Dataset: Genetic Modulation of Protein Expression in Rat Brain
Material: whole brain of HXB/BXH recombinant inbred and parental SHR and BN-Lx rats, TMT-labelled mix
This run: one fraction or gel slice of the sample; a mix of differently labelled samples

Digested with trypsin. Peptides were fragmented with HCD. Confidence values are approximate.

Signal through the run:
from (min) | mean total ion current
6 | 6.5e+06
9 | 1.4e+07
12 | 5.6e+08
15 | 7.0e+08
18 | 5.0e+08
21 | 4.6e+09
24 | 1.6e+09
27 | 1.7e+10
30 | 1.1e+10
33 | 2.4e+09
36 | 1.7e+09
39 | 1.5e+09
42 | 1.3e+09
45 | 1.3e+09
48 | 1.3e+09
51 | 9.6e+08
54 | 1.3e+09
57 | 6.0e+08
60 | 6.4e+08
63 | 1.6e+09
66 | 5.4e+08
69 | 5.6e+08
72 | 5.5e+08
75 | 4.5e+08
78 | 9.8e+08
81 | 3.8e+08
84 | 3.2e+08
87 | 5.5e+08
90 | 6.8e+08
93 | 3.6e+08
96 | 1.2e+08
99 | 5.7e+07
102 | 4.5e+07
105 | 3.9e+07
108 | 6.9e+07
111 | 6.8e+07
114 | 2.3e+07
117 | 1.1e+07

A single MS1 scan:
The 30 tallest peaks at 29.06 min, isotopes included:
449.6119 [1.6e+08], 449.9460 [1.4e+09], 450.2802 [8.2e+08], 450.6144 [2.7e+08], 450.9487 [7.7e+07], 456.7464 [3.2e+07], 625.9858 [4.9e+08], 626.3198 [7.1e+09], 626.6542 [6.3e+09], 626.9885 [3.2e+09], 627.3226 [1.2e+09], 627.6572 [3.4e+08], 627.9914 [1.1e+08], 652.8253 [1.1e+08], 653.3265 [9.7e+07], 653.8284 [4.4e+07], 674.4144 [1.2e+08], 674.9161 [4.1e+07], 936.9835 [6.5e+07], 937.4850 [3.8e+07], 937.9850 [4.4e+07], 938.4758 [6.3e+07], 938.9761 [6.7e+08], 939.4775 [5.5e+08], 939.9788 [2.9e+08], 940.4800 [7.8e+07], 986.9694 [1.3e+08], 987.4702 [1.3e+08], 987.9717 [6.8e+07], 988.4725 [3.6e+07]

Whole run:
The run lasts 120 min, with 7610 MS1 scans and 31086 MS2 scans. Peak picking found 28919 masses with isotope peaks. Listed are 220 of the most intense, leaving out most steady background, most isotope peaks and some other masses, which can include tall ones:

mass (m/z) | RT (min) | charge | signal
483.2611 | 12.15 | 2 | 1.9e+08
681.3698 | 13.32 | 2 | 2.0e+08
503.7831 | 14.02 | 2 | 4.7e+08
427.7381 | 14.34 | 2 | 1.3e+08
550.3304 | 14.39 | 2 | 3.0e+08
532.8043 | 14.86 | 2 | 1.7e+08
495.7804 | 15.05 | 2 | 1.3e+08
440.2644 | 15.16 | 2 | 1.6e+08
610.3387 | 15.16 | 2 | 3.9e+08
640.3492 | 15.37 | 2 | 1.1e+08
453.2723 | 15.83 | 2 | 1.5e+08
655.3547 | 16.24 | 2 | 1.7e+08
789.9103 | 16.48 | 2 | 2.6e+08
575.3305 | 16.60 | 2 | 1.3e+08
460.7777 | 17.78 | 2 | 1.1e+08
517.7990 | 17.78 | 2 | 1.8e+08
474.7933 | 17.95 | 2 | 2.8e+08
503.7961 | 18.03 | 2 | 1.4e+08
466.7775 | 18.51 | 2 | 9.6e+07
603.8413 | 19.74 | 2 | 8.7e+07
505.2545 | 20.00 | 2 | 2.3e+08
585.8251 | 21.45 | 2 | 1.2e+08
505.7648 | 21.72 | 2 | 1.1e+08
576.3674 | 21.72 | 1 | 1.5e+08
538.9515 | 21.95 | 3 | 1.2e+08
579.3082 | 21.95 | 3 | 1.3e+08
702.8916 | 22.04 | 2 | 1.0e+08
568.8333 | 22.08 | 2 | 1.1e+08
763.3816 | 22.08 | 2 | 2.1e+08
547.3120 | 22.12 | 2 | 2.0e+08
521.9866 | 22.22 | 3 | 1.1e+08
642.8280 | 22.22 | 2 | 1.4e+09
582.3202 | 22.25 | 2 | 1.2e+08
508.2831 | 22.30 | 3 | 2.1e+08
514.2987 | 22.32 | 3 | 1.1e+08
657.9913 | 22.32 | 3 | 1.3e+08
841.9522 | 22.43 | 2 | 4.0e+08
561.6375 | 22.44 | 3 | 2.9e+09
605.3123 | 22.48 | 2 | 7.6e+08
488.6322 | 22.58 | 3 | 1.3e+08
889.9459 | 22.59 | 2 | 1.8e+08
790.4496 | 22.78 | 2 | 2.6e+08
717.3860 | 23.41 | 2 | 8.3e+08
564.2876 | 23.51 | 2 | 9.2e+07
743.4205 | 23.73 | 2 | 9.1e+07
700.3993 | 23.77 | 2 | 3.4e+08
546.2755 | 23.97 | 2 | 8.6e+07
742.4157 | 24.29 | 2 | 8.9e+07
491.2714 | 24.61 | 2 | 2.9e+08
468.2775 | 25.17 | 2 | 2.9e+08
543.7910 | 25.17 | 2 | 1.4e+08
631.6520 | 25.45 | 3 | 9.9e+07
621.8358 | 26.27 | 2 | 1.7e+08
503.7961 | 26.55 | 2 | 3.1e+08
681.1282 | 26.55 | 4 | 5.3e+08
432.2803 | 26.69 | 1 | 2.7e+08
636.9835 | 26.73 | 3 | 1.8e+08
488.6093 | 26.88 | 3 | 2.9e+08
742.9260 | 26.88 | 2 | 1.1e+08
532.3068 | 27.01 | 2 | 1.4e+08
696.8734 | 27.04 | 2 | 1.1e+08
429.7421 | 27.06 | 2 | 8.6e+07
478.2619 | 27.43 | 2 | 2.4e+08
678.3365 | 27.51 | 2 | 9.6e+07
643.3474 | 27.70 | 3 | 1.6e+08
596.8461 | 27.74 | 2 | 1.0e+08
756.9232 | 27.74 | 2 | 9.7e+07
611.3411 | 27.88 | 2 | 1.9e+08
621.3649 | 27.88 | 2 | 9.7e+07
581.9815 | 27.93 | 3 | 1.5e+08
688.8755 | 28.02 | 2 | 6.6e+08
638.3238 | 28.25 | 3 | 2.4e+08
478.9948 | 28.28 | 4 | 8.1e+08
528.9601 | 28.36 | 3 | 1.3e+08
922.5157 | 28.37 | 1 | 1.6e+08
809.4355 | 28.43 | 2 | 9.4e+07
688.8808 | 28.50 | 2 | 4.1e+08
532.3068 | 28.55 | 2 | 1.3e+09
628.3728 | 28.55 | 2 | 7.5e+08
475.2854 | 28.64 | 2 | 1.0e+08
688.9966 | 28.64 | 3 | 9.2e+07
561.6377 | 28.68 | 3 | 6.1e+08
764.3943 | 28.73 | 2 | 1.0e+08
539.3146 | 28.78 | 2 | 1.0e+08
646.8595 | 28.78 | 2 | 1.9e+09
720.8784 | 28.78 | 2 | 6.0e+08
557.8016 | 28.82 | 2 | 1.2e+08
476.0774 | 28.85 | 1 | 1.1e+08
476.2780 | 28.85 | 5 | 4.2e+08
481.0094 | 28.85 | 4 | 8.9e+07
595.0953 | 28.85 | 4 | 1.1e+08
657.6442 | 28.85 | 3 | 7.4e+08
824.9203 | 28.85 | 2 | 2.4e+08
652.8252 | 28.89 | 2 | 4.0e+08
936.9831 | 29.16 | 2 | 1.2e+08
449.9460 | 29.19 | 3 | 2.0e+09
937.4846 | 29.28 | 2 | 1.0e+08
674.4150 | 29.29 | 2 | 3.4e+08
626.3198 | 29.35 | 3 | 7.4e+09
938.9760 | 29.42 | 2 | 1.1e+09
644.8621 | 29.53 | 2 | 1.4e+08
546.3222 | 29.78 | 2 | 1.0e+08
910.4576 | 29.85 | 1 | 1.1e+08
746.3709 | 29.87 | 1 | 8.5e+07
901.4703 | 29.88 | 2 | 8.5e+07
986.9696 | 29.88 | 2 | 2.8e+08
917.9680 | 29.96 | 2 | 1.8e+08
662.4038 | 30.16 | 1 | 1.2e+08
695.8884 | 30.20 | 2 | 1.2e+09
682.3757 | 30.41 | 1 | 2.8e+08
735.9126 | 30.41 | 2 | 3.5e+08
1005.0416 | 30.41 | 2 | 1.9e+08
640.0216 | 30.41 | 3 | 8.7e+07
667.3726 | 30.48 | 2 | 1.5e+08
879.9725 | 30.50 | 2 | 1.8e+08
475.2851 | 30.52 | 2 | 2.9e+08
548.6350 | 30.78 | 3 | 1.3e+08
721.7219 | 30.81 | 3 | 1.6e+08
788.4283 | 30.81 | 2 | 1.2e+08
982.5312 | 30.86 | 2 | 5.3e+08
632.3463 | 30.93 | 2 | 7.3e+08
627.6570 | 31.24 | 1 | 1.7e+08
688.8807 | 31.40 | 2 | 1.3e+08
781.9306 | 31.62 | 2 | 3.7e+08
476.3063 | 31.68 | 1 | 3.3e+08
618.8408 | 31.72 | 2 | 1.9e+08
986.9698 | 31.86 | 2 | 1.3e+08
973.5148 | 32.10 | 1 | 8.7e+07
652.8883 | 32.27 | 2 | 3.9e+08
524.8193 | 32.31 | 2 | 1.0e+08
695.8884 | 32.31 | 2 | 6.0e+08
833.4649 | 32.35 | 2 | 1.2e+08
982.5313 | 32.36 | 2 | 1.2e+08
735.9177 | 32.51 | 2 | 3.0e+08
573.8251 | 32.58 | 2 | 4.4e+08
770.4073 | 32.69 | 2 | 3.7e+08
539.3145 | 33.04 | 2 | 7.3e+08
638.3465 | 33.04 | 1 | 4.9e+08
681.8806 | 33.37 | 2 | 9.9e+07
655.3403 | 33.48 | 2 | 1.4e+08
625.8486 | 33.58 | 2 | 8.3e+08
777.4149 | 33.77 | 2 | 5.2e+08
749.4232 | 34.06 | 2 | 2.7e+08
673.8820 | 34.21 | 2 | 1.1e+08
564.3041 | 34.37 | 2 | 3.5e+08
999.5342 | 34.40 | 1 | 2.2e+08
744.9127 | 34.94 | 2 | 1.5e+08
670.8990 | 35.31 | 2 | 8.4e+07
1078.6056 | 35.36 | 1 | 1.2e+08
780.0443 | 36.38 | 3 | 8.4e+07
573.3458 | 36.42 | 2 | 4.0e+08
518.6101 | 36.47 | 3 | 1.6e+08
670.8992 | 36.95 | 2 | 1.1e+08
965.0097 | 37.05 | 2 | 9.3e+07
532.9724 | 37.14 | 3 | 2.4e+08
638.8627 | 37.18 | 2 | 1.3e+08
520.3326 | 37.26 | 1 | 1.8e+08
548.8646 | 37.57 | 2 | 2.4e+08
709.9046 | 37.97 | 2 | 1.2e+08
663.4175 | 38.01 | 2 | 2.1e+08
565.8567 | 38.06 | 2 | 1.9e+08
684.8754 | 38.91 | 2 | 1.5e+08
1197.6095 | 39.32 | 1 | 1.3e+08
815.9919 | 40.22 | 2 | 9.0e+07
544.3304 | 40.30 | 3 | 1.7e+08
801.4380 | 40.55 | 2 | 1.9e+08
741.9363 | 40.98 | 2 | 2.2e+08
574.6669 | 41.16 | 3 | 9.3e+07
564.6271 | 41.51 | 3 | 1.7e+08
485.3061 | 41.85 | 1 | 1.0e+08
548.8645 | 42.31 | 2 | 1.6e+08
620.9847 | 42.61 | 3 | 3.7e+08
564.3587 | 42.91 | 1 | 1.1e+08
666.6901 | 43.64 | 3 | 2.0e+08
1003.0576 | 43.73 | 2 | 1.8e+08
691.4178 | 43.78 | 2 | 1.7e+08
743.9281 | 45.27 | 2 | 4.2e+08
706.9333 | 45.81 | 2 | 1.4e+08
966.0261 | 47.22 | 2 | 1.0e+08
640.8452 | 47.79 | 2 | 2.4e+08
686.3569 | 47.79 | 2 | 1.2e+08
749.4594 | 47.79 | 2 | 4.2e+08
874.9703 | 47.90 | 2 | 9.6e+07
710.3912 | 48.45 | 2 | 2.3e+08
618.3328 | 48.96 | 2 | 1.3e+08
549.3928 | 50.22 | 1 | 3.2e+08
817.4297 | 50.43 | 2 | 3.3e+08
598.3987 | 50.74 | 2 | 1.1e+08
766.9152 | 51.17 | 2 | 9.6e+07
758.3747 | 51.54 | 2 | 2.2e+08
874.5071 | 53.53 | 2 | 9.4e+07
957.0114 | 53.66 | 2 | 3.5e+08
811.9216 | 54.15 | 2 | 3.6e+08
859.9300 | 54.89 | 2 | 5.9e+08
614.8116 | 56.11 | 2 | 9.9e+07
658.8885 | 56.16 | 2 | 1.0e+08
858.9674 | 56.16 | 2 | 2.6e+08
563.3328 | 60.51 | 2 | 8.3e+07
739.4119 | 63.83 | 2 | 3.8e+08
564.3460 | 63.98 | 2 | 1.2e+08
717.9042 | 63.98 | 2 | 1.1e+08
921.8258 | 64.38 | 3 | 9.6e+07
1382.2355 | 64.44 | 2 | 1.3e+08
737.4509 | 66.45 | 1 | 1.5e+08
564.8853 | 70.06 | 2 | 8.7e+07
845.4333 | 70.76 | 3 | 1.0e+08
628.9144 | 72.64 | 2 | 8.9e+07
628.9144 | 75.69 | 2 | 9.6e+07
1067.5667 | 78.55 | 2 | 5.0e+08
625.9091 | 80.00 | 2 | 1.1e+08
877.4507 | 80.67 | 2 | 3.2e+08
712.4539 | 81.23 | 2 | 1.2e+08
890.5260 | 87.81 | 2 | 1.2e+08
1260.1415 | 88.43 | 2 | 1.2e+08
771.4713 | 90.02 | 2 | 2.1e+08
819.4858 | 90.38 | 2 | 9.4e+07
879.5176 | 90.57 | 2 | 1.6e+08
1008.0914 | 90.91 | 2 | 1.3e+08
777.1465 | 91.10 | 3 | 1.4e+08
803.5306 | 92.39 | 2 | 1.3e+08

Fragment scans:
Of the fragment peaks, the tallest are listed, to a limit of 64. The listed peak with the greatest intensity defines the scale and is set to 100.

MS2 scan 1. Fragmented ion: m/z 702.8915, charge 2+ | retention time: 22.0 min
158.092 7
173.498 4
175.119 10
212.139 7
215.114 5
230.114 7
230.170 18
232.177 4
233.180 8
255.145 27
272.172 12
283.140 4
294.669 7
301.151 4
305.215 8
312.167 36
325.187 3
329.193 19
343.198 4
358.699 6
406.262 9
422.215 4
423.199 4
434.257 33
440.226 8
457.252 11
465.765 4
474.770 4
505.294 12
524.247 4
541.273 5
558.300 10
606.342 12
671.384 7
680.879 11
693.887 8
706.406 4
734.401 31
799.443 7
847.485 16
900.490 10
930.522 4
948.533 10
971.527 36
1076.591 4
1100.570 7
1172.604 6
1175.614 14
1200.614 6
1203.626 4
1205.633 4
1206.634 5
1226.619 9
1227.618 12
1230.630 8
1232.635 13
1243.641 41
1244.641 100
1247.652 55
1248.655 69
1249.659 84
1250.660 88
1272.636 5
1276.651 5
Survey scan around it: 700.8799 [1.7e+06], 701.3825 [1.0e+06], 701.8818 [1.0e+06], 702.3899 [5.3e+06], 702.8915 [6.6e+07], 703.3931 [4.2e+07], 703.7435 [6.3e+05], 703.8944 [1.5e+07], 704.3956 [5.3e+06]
Best hit: (tmtpro)-EATQITQGPR
Est. probability: 99%
Explained peaks: 158.092 [y1-NH3], 175.119 [y1], 255.145 [y2-NH3], 272.172 [y2], 283.140 [internal-QGP], 301.151 [internal-ATQ], 305.215 [whole tag], 312.167 [y3-NH3], 325.187 [internal-TQI-H2O], 329.193 [y3], 343.198 [internal-TQI], 406.262 [a1], 434.257 [b1], 440.226 [y4-NH3], 457.252 [y4], 505.294 [b2], 541.273 [y5-NH3], 558.300 [y5], 606.342 [b3], 671.384 [y6], 693.887 [precursor-H2O^2], 706.406 [a4], 734.401 [b4], 799.443 [y7], 847.485 [b5], 900.490 [y8], 930.522 [b6-H2O], 948.533 [b6], 971.527 [y9], 1076.591 [b7]

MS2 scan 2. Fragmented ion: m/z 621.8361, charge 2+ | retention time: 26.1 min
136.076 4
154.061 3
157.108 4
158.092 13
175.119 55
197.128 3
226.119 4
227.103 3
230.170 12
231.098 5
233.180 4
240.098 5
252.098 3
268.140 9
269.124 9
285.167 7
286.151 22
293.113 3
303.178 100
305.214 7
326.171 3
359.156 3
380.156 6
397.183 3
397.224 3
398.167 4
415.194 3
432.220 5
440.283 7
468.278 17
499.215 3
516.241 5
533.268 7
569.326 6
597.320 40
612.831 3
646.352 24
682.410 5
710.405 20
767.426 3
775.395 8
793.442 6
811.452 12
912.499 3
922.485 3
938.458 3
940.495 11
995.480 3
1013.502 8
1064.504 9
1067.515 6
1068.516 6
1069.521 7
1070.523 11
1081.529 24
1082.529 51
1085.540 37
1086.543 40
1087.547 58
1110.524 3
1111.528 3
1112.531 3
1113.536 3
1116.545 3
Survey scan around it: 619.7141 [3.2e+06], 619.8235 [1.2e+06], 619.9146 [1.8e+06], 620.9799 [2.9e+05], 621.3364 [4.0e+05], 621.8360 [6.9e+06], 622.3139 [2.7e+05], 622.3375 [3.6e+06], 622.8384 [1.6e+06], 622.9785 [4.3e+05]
Best hit: (tmtpro)-YEITEQR
Est. probability: 99%
Explained peaks: 136.076 [immonium Y], 157.108 [y1-H2O], 158.092 [y1-NH3], 175.119 [y1], 231.098 [internal-TE], 285.167 [y2-H2O], 286.151 [y2-NH3], 303.178 [y2], 305.214 [whole tag], 359.156 [internal-TEQ], 415.194 [y3-NH3], 432.220 [y3], 440.283 [a1], 468.278 [b1], 516.241 [y4-NH3], 533.268 [y4], 569.326 [a2], 597.320 [b2], 612.831 [precursor-H2O^2], 646.352 [y5], 682.410 [a3], 710.405 [b3], 775.395 [y6], 793.442 [b4-H2O], 811.452 [b4], 912.499 [a5], 922.485 [b5-H2O], 940.495 [b5]

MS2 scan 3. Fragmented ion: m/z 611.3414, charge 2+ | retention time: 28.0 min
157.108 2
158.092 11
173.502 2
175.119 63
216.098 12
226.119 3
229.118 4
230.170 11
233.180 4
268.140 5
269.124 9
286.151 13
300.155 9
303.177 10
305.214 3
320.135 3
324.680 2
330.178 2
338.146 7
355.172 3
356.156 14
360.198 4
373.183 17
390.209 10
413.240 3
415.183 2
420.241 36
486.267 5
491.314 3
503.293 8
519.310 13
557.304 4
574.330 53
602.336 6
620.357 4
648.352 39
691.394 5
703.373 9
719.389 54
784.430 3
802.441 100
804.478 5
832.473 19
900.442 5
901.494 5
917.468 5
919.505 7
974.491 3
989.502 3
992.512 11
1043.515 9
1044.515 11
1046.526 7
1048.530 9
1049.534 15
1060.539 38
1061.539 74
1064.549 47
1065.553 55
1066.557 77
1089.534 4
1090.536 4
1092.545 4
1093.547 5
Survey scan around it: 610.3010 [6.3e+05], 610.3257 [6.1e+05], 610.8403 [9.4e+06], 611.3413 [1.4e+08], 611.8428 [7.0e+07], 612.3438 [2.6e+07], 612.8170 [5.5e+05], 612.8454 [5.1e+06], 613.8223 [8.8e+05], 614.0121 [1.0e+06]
Best hit: (tmtpro)-DVEALSQR
Est. probability: 99%
Explained peaks: 157.108 [y1-H2O], 158.092 [y1-NH3], 175.119 [y1], 216.098 [internal-SQ], 229.118 [internal-VE], 286.151 [y2-NH3], 300.155 [internal-VEA], 303.177 [y2], 305.214 [whole tag], 373.183 [y3-NH3], 390.209 [y3], 413.240 [internal-VEAL], 420.241 [b1], 486.267 [y4-NH3], 491.314 [a2], 503.293 [y4], 519.310 [b2], 557.304 [y5-NH3], 574.330 [y5], 602.336 [precursor-H2O^2], 620.357 [a3], 648.352 [b3], 691.394 [a4], 703.373 [y6], 719.389 [b4], 784.430 [y7-H2O], 802.441 [y7], 804.478 [a5], 832.473 [b5], 901.494 [b6-H2O], 919.505 [b6]

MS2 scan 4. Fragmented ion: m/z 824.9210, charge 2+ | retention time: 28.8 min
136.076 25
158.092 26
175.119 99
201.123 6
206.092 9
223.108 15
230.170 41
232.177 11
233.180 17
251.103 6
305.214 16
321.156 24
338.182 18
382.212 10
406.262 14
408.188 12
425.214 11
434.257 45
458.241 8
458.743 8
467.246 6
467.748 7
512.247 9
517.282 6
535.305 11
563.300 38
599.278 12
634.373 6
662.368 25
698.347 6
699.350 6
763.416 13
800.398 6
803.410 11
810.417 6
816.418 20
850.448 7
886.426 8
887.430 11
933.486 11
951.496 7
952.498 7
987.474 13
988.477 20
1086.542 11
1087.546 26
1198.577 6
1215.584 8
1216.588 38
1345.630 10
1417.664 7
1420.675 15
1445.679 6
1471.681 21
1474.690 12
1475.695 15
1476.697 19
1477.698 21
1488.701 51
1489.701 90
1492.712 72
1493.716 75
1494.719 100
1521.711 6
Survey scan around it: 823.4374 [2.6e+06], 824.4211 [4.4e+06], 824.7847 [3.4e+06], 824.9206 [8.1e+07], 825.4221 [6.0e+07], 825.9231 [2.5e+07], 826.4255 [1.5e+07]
Best hit: (tmtpro)-EEVTSTVSSSYR
Est. probability: 99%
Explained peaks: 136.076 [immonium Y], 158.092 [y1-NH3], 175.119 [y1], 305.214 [whole tag], 321.156 [y2-NH3], 338.182 [y2], 406.262 [a1], 408.188 [y3-NH3], 425.214 [y3], 434.257 [b1], 512.247 [y4], 535.305 [a2], 563.300 [b2], 599.278 [y5], 634.373 [a3], 662.368 [b3], 698.347 [y6], 763.416 [b4], 850.448 [b5], 886.426 [y8], 933.486 [b6-H2O], 951.496 [b6], 952.498 [b6 isotope], 987.474 [y9], 1086.542 [y10], 1215.584 [y11]

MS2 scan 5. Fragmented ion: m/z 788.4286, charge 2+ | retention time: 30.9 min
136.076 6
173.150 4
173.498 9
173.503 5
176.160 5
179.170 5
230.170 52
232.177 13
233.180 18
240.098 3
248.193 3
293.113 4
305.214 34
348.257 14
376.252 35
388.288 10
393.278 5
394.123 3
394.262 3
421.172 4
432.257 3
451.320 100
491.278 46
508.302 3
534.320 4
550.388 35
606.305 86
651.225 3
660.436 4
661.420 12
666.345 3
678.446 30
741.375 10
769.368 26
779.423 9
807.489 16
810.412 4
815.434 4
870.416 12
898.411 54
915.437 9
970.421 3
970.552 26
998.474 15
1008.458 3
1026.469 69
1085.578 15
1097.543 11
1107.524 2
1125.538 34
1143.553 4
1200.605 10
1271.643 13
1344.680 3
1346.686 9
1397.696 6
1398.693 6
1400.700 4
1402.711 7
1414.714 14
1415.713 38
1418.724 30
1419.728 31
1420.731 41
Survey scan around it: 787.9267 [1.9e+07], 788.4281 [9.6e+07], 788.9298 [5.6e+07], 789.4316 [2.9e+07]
Best hit: (tmtpro)-ADDYEQVK(tmtpro)
Est. probability: 99%
Explained peaks: 136.076 [immonium Y], 293.113 [internal-YE], 305.214 [whole tag], 348.257 [a1], 376.252 [b1], 394.123 [internal-DDY], 421.172 [internal-YEQ], 451.320 [y1], 491.278 [b2], 550.388 [y2], 606.305 [b3], 660.436 [y3-H2O], 661.420 [y3-NH3], 678.446 [y3], 741.375 [a4], 769.368 [b4], 779.423 [precursor-H2O^2], 807.489 [y4], 870.416 [a5], 898.411 [b5], 970.552 [y5], 998.474 [a6], 1008.458 [b6-H2O], 1026.469 [b6], 1085.578 [y6], 1097.543 [a7], 1107.524 [b7-H2O], 1125.538 [b7], 1200.605 [y7]

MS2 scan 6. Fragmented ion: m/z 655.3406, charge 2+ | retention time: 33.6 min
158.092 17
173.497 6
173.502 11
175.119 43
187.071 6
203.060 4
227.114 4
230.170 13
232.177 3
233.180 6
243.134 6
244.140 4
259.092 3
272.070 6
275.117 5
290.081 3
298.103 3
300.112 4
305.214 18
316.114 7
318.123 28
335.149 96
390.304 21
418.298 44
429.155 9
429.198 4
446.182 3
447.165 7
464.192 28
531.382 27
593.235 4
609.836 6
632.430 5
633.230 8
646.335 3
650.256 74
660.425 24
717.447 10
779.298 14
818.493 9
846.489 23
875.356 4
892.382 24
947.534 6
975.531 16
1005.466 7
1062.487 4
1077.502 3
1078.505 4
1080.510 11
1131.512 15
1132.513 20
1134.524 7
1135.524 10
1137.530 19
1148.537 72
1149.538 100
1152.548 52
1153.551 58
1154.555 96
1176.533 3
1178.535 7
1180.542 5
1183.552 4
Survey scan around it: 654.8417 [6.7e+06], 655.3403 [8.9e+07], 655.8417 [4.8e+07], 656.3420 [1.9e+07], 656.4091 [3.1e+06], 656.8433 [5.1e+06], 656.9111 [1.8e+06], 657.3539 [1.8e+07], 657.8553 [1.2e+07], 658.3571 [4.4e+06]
Best hit: (tmtpro)-LLEGEEC(cam)R
Est. probability: 99%
Explained peaks: 158.092 [y1-NH3], 175.119 [y1], 187.071 [internal-EG], 243.134 [internal-LE], 259.092 [internal-EE], 272.070 [internal-EC(cam)-H2O], 290.081 [internal-EC(cam)], 298.103 [internal-EGE-H2O], 305.214 [whole tag], 316.114 [internal-EGE], 318.123 [y2-NH3], 335.149 [y2], 390.304 [a1], 418.298 [b1], 429.198 [internal-LEGE], 446.182 [y3-H2O], 447.165 [y3-NH3], 464.192 [y3], 531.382 [b2], 593.235 [y4], 632.430 [a3], 633.230 [y5-NH3], 646.335 [precursor-H2O^2], 650.256 [y5], 660.425 [b3], 717.447 [b4], 779.298 [y6], 818.493 [a5], 846.489 [b5], 875.356 [y7-NH3], 892.382 [y7], 947.534 [a6], 975.531 [b6]

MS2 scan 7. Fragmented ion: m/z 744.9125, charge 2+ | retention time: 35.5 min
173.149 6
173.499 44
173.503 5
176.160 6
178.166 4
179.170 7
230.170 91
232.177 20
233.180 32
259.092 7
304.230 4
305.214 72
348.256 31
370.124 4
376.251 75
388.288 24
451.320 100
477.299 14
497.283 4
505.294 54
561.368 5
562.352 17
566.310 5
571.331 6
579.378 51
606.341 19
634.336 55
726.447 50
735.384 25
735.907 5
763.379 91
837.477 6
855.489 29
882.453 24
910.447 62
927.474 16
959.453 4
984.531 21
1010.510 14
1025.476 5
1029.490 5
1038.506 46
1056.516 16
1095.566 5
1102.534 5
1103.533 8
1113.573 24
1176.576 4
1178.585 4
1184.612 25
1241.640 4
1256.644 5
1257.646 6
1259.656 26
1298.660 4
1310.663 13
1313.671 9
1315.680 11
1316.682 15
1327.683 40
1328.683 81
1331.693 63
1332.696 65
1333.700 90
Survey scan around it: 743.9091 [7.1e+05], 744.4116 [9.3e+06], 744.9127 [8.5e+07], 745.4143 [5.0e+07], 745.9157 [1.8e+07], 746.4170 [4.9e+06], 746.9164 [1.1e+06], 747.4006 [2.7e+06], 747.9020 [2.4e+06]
Best hit: (tmtpro)-AEEEFQK(tmtpro)
Est. probability: 99%
Explained peaks: 259.092 [internal-EE], 305.214 [whole tag], 348.256 [a1], 376.251 [b1], 451.320 [y1], 477.299 [a2], 505.294 [b2], 561.368 [y2-H2O], 562.352 [y2-NH3], 579.378 [y2], 606.341 [a3], 634.336 [b3], 726.447 [y3], 735.384 [a4], 735.907 [precursor-H2O^2], 763.379 [b4], 837.477 [y4-H2O], 855.489 [y4], 882.453 [a5], 910.447 [b5], 984.531 [y5], 1010.510 [a6], 1038.506 [b6], 1095.566 [y6-H2O], 1113.573 [y6]

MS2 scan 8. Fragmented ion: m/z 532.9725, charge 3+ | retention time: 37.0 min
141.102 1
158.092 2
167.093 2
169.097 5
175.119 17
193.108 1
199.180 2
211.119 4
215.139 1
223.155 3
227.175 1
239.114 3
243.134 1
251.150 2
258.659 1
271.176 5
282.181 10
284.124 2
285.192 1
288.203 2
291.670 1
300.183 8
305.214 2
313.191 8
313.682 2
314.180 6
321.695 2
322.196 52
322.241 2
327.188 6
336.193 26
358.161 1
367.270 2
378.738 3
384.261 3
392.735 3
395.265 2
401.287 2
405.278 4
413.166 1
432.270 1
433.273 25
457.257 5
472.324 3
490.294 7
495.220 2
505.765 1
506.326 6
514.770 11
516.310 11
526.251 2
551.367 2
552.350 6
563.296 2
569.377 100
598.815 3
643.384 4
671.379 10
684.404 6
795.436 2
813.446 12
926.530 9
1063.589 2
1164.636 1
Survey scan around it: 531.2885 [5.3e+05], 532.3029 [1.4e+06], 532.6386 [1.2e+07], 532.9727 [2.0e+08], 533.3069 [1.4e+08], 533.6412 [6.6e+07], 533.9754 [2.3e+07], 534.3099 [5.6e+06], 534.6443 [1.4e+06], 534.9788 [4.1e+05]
Best hit: (tmtpro)-QTHIEDPALIR
Est. probability: 99%
Explained peaks: 141.102 [internal-PA-CO], 158.092 [y1-NH3], 169.097 [internal-PA], 175.119 [y1], 199.180 [internal-LI-CO], 211.119 [internal-TH-CO], 215.139 [internal-IE-CO], 223.155 [internal-HI-CO], 227.175 [internal-LI], 239.114 [internal-TH], 243.134 [internal-IE], 251.150 [internal-HI], 271.176 [y2-NH3], 282.181 [internal-PAL], 284.124 [internal-DPA], 285.192 [y5^2], 288.203 [y2], 305.214 [whole tag], 327.188 [b3-H2O^2], 336.193 [b3^2], 358.161 [internal-IED], 384.261 [y3-NH3], 392.735 [b4^2], 395.265 [internal-PALI], 401.287 [y3], 405.278 [a1], 413.166 [internal-EDPA], 433.273 [b1], 457.257 [b5^2], 472.324 [y4], 495.220 [internal-HIED], 505.765 [b6-H2O^2], 506.326 [a2], 514.770 [b6^2], 516.310 [b2-H2O], 552.350 [y5-NH3], 563.296 [b7^2], 569.377 [y5], 598.815 [b8^2], 643.384 [a3], 671.379 [b3], 684.404 [y6], 795.436 [y7-H2O], 813.446 [y7], 926.530 [y8], 1063.589 [y9], 1164.636 [y10]

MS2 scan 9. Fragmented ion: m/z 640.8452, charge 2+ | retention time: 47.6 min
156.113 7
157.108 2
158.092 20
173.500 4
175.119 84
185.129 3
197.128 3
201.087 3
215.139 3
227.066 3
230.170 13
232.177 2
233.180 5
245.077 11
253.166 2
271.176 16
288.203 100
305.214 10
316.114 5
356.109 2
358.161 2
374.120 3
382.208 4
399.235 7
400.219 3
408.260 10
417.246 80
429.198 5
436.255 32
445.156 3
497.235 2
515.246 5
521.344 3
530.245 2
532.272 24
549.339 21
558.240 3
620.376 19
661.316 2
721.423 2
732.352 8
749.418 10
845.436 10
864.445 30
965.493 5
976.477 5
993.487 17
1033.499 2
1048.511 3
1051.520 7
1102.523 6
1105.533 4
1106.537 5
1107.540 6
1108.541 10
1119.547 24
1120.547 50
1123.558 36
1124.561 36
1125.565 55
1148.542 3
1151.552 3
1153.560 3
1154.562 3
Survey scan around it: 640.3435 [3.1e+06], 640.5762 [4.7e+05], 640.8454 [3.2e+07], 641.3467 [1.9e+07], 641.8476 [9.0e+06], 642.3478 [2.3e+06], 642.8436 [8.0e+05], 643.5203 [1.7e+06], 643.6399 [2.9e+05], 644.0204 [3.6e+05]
Best hit: (tmtpro)-MLAEDELR
Est. probability: 99%
Explained peaks: 157.108 [y1-H2O], 158.092 [y1-NH3], 175.119 [y1], 185.129 [internal-LA], 201.087 [internal-AE], 227.066 [internal-ED-H2O], 245.077 [internal-ED], 271.176 [y2-NH3], 288.203 [y2], 305.214 [whole tag], 316.114 [internal-AED], 356.109 [internal-EDE-H2O], 358.161 [internal-DEL], 374.120 [internal-EDE], 399.235 [y3-H2O], 400.219 [y3-NH3], 408.260 [a1], 417.246 [y3], 429.198 [internal-LAED], 436.255 [b1], 445.156 [internal-AEDE], 515.246 [y4-NH3], 521.344 [a2], 532.272 [y4], 549.339 [b2], 620.376 [b3], 661.316 [y5], 721.423 [a4], 732.352 [y6], 749.418 [b4], 845.436 [y7], 864.445 [b5], 965.493 [a6], 993.487 [b6]

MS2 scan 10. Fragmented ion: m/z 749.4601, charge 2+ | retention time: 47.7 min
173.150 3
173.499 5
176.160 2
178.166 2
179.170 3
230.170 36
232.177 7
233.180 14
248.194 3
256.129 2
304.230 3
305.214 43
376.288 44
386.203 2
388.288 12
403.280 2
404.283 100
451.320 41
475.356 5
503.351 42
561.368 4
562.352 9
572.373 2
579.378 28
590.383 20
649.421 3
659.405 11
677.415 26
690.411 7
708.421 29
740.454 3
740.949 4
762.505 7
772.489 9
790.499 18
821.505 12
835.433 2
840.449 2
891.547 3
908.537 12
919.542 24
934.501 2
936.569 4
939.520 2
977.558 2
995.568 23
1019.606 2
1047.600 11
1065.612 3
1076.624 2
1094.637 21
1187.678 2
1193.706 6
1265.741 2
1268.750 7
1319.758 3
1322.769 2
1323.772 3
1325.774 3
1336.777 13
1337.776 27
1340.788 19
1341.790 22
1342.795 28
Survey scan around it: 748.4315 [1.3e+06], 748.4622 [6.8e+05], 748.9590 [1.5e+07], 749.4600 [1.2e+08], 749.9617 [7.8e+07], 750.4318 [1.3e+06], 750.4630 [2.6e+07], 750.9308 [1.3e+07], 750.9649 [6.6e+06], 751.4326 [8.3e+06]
Best hit: (tmtpro)-VVSSIEQK(tmtpro)
Est. probability: 99%
Explained peaks: 305.214 [whole tag], 376.288 [a1], 404.283 [b1], 451.320 [y1], 475.356 [a2], 503.351 [b2], 561.368 [y2-H2O], 562.352 [y2-NH3], 572.373 [b3-H2O], 579.378 [y2], 590.383 [b3], 649.421 [a4], 659.405 [b4-H2O], 677.415 [b4], 690.411 [y3-H2O], 708.421 [y3], 740.454 [precursor-H2O^2], 740.949 [precursor-NH3^2], 762.505 [a5], 772.489 [b5-H2O], 790.499 [b5], 821.505 [y4], 891.547 [a6], 908.537 [y5], 919.542 [b6], 977.558 [y6-H2O], 995.568 [y6], 1019.606 [a7], 1047.600 [b7], 1076.624 [y7-H2O], 1094.637 [y7]

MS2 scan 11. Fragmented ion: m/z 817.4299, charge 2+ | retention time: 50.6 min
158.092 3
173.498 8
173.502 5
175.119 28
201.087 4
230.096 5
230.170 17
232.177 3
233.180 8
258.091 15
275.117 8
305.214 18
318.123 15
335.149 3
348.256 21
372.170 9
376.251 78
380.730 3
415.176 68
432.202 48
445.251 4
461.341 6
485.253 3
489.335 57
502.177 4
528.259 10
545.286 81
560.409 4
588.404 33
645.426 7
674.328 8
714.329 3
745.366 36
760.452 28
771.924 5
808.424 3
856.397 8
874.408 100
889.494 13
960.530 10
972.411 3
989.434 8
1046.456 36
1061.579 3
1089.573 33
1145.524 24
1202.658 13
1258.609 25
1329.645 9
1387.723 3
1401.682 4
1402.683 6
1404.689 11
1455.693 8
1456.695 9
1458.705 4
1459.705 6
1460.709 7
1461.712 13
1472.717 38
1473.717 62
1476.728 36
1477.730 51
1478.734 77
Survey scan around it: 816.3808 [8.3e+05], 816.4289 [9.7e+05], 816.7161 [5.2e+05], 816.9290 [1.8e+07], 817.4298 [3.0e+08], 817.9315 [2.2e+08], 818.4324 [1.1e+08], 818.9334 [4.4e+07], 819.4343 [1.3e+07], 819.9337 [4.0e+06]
Best hit: (tmtpro)-ALVGDEAELPC(cam)R
Est. probability: 99%
Explained peaks: 158.092 [y1-NH3], 175.119 [y1], 201.087 [internal-EA], 230.096 [internal-PC(cam)-CO], 258.091 [internal-PC(cam)], 305.214 [whole tag], 318.123 [y2-NH3], 335.149 [y2], 348.256 [a1], 376.251 [b1], 415.176 [y3-NH3], 432.202 [y3], 461.341 [a2], 489.335 [b2], 528.259 [y4-NH3], 545.286 [y4], 560.409 [a3], 588.404 [b3], 645.426 [b4], 674.328 [y5], 745.366 [y6], 760.452 [b5], 808.424 [precursor-H2O^2], 856.397 [y7-H2O], 874.408 [y7], 889.494 [b6], 960.530 [b7], 972.411 [y8-NH3], 989.434 [y8], 1046.456 [y9], 1061.579 [a8], 1089.573 [b8], 1145.524 [y10], 1202.658 [b9], 1258.609 [y11]

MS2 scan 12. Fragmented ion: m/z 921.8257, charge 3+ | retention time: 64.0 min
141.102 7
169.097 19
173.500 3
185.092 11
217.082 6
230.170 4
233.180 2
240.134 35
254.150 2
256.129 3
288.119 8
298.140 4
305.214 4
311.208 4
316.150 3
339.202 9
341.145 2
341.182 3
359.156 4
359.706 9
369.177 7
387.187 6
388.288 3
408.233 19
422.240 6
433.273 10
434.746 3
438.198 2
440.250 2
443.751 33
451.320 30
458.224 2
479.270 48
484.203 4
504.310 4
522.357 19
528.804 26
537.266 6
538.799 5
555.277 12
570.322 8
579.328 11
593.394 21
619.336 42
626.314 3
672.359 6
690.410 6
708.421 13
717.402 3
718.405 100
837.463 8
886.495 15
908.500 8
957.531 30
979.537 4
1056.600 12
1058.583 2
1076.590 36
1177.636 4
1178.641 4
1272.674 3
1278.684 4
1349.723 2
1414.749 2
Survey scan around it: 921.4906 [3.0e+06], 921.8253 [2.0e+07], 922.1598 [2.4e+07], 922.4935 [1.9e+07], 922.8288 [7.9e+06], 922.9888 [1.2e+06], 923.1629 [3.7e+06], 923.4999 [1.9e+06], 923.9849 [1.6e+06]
Best hit: (tmtpro)-QADVPAAVTDAAATTPAAEDAAK(tmtpro)
Est. probability: 99%
Explained peaks: 141.102 [internal-PA-CO], 169.097 [internal-PA], 217.082 [internal-TD], 240.134 [internal-PAA], 288.119 [internal-TDA], 298.140 [internal-VTD-H2O], 305.214 [whole tag], 316.150 [internal-VTD], 339.202 [internal-VPAA], 341.182 [internal-TPAA], 359.156 [internal-TDAA], 369.177 [internal-PAAE], 387.187 [internal-AVTD], 433.273 [b1], 440.250 [internal-PAAVT], 451.320 [y1], 484.203 [internal-PAAED], 504.310 [b2], 522.357 [y2], 538.799 [y8^2], 555.277 [internal-PAAVTD], 593.394 [y3], 619.336 [b3], 690.410 [y4-H2O], 708.421 [y4], 718.405 [b4], 837.463 [y5], 886.495 [b6], 908.500 [y6], 957.531 [b7], 979.537 [y7], 1056.600 [b8], 1058.583 [y8-H2O], 1076.590 [y8], 1177.636 [y9], 1178.641 [y9 isotope], 1272.674 [b10], 1278.684 [y10], 1349.723 [y11], 1414.749 [b12]

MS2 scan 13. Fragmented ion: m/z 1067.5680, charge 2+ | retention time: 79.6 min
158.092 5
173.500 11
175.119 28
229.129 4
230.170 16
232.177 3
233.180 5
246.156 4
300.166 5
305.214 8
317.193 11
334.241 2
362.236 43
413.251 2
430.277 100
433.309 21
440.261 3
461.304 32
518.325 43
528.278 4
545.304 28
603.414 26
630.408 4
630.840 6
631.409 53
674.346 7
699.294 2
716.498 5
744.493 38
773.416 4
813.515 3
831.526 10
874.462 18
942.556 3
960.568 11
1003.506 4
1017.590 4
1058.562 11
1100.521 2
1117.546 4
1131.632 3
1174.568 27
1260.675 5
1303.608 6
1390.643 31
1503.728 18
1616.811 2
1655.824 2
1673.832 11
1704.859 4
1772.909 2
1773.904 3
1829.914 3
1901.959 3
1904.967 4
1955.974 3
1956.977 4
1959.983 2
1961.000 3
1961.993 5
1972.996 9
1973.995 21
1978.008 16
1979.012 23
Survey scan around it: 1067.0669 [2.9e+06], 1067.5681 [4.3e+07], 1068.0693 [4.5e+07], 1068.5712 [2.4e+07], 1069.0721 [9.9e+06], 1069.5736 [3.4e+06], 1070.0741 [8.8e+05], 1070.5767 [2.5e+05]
Best hit: (tmtpro)-GVGIISEGNETVEDIAAR
Est. probability: 99%
Explained peaks: 158.092 [y1-NH3], 175.119 [y1], 229.129 [y2-NH3], 246.156 [y2], 300.166 [y3-NH3], 305.214 [whole tag], 317.193 [y3], 334.241 [a1], 362.236 [b1], 413.251 [y4-NH3], 430.277 [y4], 433.309 [a2], 461.304 [b2], 518.325 [b3], 528.278 [y5-NH3], 545.304 [y5], 603.414 [a4], 631.409 [b4], 674.346 [y6], 716.498 [a5], 744.493 [b5], 773.416 [y7], 813.515 [b6-H2O], 831.526 [b6], 874.462 [y8], 942.556 [b7-H2O], 960.568 [b7], 1003.506 [y9], 1017.590 [b8], 1058.562 [precursor-H2O^2], 1100.521 [y10-NH3], 1117.546 [y10], 1131.632 [b9], 1174.568 [y11], 1260.675 [b10], 1303.608 [y12], 1390.643 [y13], 1503.728 [y14], 1616.811 [y15], 1655.824 [y16-H2O], 1673.832 [y16], 1704.859 [b14], 1772.909 [y17], 1773.904 [y17 isotope]

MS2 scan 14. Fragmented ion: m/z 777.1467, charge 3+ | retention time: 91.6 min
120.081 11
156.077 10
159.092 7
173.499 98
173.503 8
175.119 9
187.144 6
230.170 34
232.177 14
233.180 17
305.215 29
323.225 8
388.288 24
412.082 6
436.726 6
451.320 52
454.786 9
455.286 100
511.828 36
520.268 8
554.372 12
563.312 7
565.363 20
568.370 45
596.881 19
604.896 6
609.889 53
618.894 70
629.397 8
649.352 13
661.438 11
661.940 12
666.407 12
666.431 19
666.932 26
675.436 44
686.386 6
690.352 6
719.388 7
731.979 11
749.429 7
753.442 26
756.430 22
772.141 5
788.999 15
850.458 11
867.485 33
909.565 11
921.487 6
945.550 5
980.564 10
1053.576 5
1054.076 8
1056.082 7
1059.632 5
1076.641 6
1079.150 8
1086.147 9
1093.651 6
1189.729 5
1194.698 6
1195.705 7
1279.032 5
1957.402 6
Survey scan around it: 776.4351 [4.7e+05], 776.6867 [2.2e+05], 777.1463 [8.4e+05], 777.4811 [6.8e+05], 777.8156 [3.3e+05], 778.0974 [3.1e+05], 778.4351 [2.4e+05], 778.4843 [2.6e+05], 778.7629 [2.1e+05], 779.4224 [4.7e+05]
Best hit: (tmtpro)-K(tmtpro)GDILTLLNSTNK(tmtpro)
Est. probability: 99%
Explained peaks: 305.215 [whole tag], 451.320 [y1], 455.286 [b3^2], 511.828 [b4^2], 565.363 [y2], 568.370 [b5^2], 609.889 [b6-H2O^2], 618.894 [b6^2], 666.407 [y3], 666.431 [b7-H2O^2], 666.932 [b7-H2O^2 isotope], 675.436 [b7^2], 731.979 [b8^2], 753.442 [y4], 788.999 [b9^2], 850.458 [y5-NH3], 867.485 [y5], 909.565 [b3], 980.564 [y6], 1093.651 [y7], 1194.698 [y8], 1195.705 [y8 isotope]

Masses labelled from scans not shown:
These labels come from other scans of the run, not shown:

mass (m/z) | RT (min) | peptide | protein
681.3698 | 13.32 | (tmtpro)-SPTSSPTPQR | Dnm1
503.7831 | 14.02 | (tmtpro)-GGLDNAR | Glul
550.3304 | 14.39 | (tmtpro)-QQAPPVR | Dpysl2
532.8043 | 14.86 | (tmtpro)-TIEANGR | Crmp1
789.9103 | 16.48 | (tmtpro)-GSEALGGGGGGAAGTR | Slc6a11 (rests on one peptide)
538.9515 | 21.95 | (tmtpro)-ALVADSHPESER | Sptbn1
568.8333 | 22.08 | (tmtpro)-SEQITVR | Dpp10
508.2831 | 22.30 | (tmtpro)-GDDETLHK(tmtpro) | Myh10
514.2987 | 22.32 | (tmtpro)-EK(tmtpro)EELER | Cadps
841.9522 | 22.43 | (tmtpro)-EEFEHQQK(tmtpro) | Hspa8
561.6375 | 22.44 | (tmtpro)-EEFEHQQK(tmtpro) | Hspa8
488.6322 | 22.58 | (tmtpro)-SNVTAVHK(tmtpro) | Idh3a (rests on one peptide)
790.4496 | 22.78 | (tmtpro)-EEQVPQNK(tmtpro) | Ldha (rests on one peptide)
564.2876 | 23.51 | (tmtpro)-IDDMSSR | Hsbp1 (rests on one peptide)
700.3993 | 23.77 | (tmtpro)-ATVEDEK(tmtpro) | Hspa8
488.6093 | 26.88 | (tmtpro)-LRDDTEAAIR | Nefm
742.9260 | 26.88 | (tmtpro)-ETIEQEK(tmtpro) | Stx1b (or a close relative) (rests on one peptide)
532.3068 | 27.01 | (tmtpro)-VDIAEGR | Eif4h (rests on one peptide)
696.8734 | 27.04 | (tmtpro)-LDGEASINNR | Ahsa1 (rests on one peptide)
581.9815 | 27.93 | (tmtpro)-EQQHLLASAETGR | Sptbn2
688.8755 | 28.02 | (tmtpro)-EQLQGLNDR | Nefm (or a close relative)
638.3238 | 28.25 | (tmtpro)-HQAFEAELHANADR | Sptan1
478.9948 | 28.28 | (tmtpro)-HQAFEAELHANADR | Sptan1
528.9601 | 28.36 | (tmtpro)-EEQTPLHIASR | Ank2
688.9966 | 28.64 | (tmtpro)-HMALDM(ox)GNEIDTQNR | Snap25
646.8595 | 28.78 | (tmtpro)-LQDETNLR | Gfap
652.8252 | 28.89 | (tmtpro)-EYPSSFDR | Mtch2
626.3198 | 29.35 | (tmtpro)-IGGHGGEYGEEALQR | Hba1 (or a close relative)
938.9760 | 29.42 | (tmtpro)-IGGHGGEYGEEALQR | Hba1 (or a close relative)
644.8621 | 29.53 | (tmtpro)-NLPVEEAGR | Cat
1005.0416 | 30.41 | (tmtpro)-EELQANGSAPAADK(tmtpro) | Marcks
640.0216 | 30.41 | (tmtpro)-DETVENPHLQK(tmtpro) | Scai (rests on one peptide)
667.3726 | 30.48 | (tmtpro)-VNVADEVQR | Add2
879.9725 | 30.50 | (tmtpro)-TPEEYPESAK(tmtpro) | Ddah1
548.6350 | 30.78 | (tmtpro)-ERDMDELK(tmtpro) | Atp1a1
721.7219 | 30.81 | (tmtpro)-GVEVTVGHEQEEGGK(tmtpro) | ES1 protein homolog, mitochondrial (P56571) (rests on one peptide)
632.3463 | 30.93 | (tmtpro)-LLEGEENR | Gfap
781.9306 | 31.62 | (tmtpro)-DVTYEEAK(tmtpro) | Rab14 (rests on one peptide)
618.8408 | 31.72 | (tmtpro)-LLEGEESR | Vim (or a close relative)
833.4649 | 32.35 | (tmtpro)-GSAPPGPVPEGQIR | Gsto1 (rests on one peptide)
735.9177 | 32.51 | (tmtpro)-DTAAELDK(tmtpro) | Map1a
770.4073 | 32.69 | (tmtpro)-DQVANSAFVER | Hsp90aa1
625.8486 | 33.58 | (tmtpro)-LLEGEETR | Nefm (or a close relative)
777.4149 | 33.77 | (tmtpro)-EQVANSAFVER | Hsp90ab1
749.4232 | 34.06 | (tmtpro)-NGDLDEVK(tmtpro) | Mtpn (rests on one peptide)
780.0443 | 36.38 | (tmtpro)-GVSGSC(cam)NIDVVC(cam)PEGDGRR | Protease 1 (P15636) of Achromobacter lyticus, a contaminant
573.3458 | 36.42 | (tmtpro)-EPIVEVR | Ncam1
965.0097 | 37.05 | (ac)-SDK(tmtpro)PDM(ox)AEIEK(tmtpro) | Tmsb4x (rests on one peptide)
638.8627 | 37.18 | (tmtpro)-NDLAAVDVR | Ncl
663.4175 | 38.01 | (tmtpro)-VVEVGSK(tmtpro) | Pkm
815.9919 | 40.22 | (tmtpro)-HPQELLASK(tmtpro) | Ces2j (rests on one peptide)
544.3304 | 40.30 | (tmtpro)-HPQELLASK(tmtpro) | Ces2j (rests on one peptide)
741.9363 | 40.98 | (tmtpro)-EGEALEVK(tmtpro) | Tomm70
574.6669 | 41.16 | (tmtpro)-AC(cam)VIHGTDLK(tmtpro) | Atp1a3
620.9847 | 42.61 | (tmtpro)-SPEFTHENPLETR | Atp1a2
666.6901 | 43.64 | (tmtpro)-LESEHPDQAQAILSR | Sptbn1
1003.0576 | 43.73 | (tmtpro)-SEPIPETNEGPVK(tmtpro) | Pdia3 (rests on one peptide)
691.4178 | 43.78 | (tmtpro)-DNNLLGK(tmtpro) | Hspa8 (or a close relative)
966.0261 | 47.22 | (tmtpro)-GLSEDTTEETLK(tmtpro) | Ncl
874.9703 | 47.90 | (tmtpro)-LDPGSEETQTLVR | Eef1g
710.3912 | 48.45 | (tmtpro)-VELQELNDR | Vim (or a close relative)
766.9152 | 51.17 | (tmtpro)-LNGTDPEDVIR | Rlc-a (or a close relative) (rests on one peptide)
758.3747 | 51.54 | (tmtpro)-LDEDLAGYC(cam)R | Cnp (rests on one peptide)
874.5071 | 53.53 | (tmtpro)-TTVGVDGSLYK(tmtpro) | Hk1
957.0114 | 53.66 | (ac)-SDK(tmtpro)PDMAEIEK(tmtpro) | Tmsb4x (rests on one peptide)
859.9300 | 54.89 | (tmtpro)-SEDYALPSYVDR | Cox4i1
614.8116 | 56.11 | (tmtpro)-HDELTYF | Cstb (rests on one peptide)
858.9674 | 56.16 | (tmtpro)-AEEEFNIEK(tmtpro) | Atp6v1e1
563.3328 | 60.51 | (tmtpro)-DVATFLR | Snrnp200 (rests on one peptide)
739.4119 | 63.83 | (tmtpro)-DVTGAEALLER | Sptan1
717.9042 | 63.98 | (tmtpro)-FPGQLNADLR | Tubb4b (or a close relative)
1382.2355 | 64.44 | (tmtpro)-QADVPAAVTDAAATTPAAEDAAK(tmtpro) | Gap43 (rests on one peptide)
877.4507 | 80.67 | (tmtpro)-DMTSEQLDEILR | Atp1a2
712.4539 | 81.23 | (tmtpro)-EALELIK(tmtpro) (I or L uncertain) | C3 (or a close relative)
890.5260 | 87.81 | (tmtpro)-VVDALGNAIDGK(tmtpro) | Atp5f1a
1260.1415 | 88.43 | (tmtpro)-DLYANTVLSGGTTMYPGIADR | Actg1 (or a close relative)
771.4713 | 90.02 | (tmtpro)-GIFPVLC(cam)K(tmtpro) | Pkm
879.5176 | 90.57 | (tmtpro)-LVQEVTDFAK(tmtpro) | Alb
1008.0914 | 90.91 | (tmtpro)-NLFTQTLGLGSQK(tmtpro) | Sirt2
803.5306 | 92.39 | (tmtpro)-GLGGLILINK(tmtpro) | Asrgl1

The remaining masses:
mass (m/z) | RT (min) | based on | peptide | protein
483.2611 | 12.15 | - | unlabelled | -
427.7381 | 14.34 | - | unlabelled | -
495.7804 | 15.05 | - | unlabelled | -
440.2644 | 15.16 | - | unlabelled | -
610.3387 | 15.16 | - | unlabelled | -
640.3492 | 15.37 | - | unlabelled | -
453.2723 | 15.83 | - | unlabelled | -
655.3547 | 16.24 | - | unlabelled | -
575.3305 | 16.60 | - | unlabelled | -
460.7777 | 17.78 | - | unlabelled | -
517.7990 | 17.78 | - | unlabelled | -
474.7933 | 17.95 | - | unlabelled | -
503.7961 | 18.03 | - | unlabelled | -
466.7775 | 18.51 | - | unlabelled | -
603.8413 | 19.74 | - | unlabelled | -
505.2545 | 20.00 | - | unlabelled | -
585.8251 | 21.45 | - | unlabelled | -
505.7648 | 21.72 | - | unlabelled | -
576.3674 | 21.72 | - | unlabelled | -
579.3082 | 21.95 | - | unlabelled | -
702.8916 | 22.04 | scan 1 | (tmtpro)-EATQITQGPR | Neural cell adhesion molecule L1 (A6KRU7)
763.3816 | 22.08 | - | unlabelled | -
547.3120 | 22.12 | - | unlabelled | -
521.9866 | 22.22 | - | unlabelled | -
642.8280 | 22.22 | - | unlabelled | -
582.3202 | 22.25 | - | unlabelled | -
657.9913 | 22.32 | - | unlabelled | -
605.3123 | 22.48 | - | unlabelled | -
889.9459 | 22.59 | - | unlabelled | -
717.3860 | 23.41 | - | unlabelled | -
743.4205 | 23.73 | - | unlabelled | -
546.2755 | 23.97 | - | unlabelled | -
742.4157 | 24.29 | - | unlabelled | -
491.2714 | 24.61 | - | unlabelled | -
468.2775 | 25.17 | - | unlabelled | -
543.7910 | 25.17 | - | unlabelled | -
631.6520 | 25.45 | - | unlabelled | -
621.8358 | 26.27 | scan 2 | (tmtpro)-YEITEQR | Rpl6
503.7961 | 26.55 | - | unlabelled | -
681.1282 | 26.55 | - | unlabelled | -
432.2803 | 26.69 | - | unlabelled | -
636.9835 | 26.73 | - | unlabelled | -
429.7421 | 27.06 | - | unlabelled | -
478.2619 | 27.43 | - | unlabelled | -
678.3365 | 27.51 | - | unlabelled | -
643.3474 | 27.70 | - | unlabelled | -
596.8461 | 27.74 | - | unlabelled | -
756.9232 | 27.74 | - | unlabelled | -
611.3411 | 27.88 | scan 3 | (tmtpro)-DVEALSQR | Myh10
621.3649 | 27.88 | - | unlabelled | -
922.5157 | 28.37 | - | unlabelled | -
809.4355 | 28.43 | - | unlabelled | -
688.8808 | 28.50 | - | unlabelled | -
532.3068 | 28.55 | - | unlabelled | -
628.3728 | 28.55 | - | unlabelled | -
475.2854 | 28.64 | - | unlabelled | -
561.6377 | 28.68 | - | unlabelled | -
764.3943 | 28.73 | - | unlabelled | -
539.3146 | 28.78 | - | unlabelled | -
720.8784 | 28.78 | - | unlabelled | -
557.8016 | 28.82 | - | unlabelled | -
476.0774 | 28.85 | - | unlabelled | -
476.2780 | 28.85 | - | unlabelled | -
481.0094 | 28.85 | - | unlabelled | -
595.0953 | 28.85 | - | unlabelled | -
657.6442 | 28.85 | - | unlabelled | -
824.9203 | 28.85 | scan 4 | (tmtpro)-EEVTSTVSSSYR | Map6
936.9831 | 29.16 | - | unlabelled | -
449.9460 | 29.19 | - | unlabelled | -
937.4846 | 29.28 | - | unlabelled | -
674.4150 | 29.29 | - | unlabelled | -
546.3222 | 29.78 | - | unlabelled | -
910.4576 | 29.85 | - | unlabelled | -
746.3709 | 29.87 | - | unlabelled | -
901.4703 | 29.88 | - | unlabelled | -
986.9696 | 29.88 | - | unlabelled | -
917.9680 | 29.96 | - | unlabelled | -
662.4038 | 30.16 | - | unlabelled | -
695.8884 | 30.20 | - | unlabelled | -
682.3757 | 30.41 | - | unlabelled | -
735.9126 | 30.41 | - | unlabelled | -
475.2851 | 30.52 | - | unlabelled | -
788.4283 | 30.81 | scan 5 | (tmtpro)-ADDYEQVK(tmtpro) | Atp6v0d1
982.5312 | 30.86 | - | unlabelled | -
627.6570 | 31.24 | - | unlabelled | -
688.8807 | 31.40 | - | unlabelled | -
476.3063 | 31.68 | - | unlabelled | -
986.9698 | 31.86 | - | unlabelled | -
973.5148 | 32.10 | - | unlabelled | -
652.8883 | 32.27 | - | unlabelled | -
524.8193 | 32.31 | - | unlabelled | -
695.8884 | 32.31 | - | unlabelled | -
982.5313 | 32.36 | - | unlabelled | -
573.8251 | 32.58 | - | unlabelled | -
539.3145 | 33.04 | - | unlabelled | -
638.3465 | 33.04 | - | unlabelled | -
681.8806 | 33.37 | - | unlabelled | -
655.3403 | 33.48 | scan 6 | (tmtpro)-LLEGEEC(cam)R | Nefh (or a close relative)
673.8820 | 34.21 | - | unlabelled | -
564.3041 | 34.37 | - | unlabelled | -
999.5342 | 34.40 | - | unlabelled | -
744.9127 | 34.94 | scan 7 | (tmtpro)-AEEEFQK(tmtpro) | Amph (or a close relative)
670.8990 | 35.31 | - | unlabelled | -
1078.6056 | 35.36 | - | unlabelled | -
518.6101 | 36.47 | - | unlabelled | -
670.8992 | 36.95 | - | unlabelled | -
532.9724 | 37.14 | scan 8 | (tmtpro)-QTHIEDPALIR | Ndufb4
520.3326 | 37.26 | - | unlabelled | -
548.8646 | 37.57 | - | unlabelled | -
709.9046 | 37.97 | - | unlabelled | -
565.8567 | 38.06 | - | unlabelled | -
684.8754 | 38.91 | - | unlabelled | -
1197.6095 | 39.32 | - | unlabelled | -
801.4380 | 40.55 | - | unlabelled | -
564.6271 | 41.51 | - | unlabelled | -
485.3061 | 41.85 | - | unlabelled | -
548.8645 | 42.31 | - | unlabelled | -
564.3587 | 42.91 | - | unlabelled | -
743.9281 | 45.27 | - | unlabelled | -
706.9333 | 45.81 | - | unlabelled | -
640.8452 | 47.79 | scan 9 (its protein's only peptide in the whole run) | (tmtpro)-MLAEDELR | Arf1 (or a close relative) (rests on one peptide)
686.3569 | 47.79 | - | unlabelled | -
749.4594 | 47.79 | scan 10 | (tmtpro)-VVSSIEQK(tmtpro) | Ywhaz
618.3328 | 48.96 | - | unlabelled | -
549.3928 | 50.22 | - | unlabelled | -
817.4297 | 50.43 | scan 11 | (tmtpro)-ALVGDEAELPC(cam)R | Mog
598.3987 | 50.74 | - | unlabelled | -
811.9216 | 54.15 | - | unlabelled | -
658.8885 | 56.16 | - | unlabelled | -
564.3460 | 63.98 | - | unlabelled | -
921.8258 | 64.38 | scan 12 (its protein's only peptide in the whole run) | (tmtpro)-QADVPAAVTDAAATTPAAEDAAK(tmtpro) | Gap43 (rests on one peptide)
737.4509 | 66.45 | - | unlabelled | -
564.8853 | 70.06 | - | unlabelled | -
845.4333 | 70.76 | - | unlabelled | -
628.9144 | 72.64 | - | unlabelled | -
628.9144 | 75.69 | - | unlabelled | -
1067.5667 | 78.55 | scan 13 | (tmtpro)-GVGIISEGNETVEDIAAR | Atp1a3 (or a close relative)
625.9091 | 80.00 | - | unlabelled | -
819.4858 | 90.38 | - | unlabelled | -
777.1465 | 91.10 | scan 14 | (tmtpro)-K(tmtpro)GDILTLLNSTNK(tmtpro) | Sptan1

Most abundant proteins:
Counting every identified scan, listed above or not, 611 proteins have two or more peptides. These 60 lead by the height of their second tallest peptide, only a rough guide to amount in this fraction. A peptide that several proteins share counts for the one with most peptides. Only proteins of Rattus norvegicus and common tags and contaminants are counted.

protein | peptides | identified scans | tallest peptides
Glial fibrillary acidic protein (Gfap, P47819) | 6 | 19 | 1.9e+09 7.3e+08 1.3e+07
Neurofilament medium polypeptide (Nefm, P12839) | 11 | 49 | 8.3e+08 6.6e+08 2.9e+08
Heat shock cognate 71 kDa protein (Hspa8, P63018) | 8 | 68 | 2.9e+09 3.4e+08 1.7e+08
Sodium/potassium-transporting ATPase subunit alpha-2 (Atp1a2, P06686) | 2 | 63 | 3.7e+08 3.2e+08
Spectrin alpha chain, non-erythrocytic 1 (Sptan1, P16086) | 20 | 92 | 3.8e+08 2.4e+08 1.5e+08
Pyruvate kinase PKM (Pkm, P11980) | 5 | 19 | 2.1e+08 2.1e+08 1.5e+08
Vimentin (Vim, P31000) | 4 | 38 | 2.3e+08 1.9e+08 4.4e+07
Myosin-10 (Myh10, Q9JLT0) | 10 | 27 | 2.1e+08 1.9e+08 7.2e+07
Actin, cytoplasmic 2 (Actg1, P63259) | 6 | 70 | 1.9e+09 1.2e+08 1.2e+08
Spectrin beta chain (Sptbn1, A6JQC5) | 14 | 44 | 2.0e+08 1.2e+08 5.8e+07
Tubulin beta-4B chain (Tubb4b, Q6P9T8) (or a close relative) | 8 | 24 | 3.0e+08 1.1e+08 5.6e+06
Nucleolin (Ncl, P13383) | 2 | 7 | 1.3e+08 1.0e+08
Sodium/potassium-transporting ATPase subunit alpha-3 (Atp1a3, P06687) | 5 | 50 | 5.0e+08 9.3e+07 5.6e+07
Large ribosomal subunit protein eL6 (Rpl6, P21533) | 3 | 10 | 1.7e+08 9.0e+07 3.5e+06
Heat shock protein HSP 90-beta (Hsp90ab1, P34058) | 5 | 19 | 5.2e+08 8.2e+07 2.5e+07
Phosphoglycerate kinase 1 (Pgk1, P16617) | 2 | 5 | 6.5e+08 7.3e+07
Myc box-dependent-interacting protein 1 (Bin1, O08839) | 4 | 12 | 8.3e+07 7.1e+07 1.7e+06
Dynamin-1 (Dnm1, P21575) | 5 | 26 | 2.0e+08 6.4e+07 5.2e+06
Septin-7 (Septin7, Q9WVC0) | 3 | 14 | 6.4e+07 6.1e+07 9.1e+06
Amphiphysin (Amph, O08838) | 4 | 20 | 1.5e+08 6.0e+07 1.6e+07
Sodium/potassium-transporting ATPase subunit alpha-1 (Atp1a1, P06685) | 2 | 11 | 1.3e+08 5.7e+07
Syntaxin-1B (Stx1b, P61265) | 4 | 46 | 8.2e+07 5.6e+07 5.6e+07
Fructose-bisphosphate aldolase A (Aldoa, P05065) | 4 | 23 | 6.9e+07 5.4e+07 3.1e+06
Astrocytic phosphoprotein PEA-15 (Pea15, Q5U318) | 3 | 7 | 7.6e+07 5.4e+07 2.5e+06
14-3-3 protein zeta/delta (Ywhaz, P63102) | 4 | 28 | 4.2e+08 5.3e+07 4.8e+07
Plasma membrane calcium-transporting ATPase 3 (Atp2b3, Q64568) | 5 | 10 | 5.9e+07 5.2e+07 1.0e+07
Microtubule-associated protein 1B (Map1b, P15205) | 13 | 36 | 5.4e+08 4.1e+07 3.6e+07
Microtubule-associated protein 1A (Map1a, P34926) | 10 | 31 | 3.0e+08 4.1e+07 2.2e+07
Septin-11 (Septin11, B3GNI6) | 3 | 10 | 7.0e+07 3.4e+07 2.5e+06
C-Jun-amino-terminal kinase-interacting protein 4 (Spag9, A0A0G2K6E8) | 3 | 5 | 3.6e+07 3.4e+07 1.0e+07
ATP synthase F(1) complex subunit alpha, mitochondrial (Atp5f1a, P15999) | 3 | 15 | 1.2e+08 3.0e+07 4.6e+06
Neurofilament heavy polypeptide (Nefh, P16884) | 6 | 23 | 1.4e+08 2.9e+07 2.6e+07
Elongation factor 1-gamma (Eef1g, Q68FR6) | 3 | 16 | 9.6e+07 2.9e+07 1.7e+07
Heterogeneous nuclear ribonucleoprotein M (Hnrnpm, Q62826) | 6 | 11 | 7.4e+07 2.8e+07 3.9e+06
Neurabin-1 (Ppp1r9a, O35867) | 3 | 10 | 3.3e+07 2.7e+07 1.6e+07
Spectrin beta chain, non-erythrocytic 2 (Sptbn2, Q9QWN8) | 8 | 27 | 1.5e+08 2.6e+07 1.2e+07
Cathepsin D (Ctsd, P24268) | 3 | 16 | 4.2e+07 2.5e+07 5.2e+06
Heat shock 70 kDa protein 4L (Hspa4l, F7F2F3) | 5 | 18 | 5.6e+07 2.4e+07 8.8e+06
Superoxide dismutase [Mn], mitochondrial (Sod2, P07895) | 3 | 10 | 2.6e+07 2.4e+07 2.1e+07
Prolow-density lipoprotein receptor-related protein 1 (Lrp1, G3V928) | 7 | 19 | 6.2e+07 2.3e+07 2.0e+07
Synapsin-1 (Syn1, P09951) | 6 | 17 | 1.7e+08 2.3e+07 1.3e+07
Tropomyosin alpha-3 chain (Tpm3, Q63610) | 3 | 15 | 6.7e+07 2.0e+07 1.0e+07
Serotransferrin (Tf, P12346) | 5 | 12 | 3.2e+07 1.9e+07 9.4e+06
Neuronal-specific septin-3 (Septin3, Q9WU34) | 2 | 6 | 2.6e+07 1.9e+07
Glyceraldehyde-3-phosphate dehydrogenase (Gapdh, P04797) | 5 | 28 | 3.1e+07 1.7e+07 4.5e+06
ATP synthase F(1) complex catalytic subunit beta, mitochondrial (Atp5f1b, P10719) | 5 | 25 | 3.7e+07 1.7e+07 4.7e+06
Clathrin heavy chain 1 (Cltc, P11442) | 7 | 21 | 5.6e+07 1.7e+07 8.5e+06
Synaptosomal-associated protein 25 (Snap25, P60881) | 2 | 11 | 9.2e+07 1.7e+07
Aconitate hydratase, mitochondrial (Aco2, Q9ER34) | 3 | 7 | 3.1e+07 1.7e+07 1.3e+07
Ankyrin 2 (Ank2, A0A0G2KAS9) | 12 | 27 | 1.3e+08 1.6e+07 6.4e+06
Heat shock 70 kDa protein 4 (Hspa4, O88600) | 3 | 20 | 9.4e+07 1.6e+07 1.8e+06
Prelamin-A/C (Lmna, P48679) | 3 | 11 | 6.6e+07 1.6e+07 1.3e+07
Myelin-oligodendrocyte glycoprotein (Mog, Q63345) | 4 | 16 | 3.3e+08 1.5e+07 1.0e+07
Mitochondrial import receptor subunit TOM34 (Tomm34, Q3KRD5) | 2 | 3 | 1.6e+07 1.5e+07
ATP synthase peripheral stalk subunit F6, mitochondrial (Atp5pf, P21571) | 2 | 10 | 7.2e+07 1.4e+07
Aggrecan core protein (Acan, P07897) | 2 | 5 | 1.7e+07 1.4e+07
Heat shock protein 105 kDa (Hsph1, Q66HA8) | 5 | 7 | 5.1e+07 1.3e+07 4.6e+06
Plasma membrane calcium-transporting ATPase 1 (Atp2b1, P11505) (or a close relative) | 2 | 3 | 1.5e+07 1.3e+07
Kinesin light chain 1 (Klc1, P37285) | 2 | 2 | 1.7e+07 1.3e+07
Synaptojanin-1 (Synj1, Q62910) | 6 | 15 | 4.2e+07 1.2e+07 2.8e+06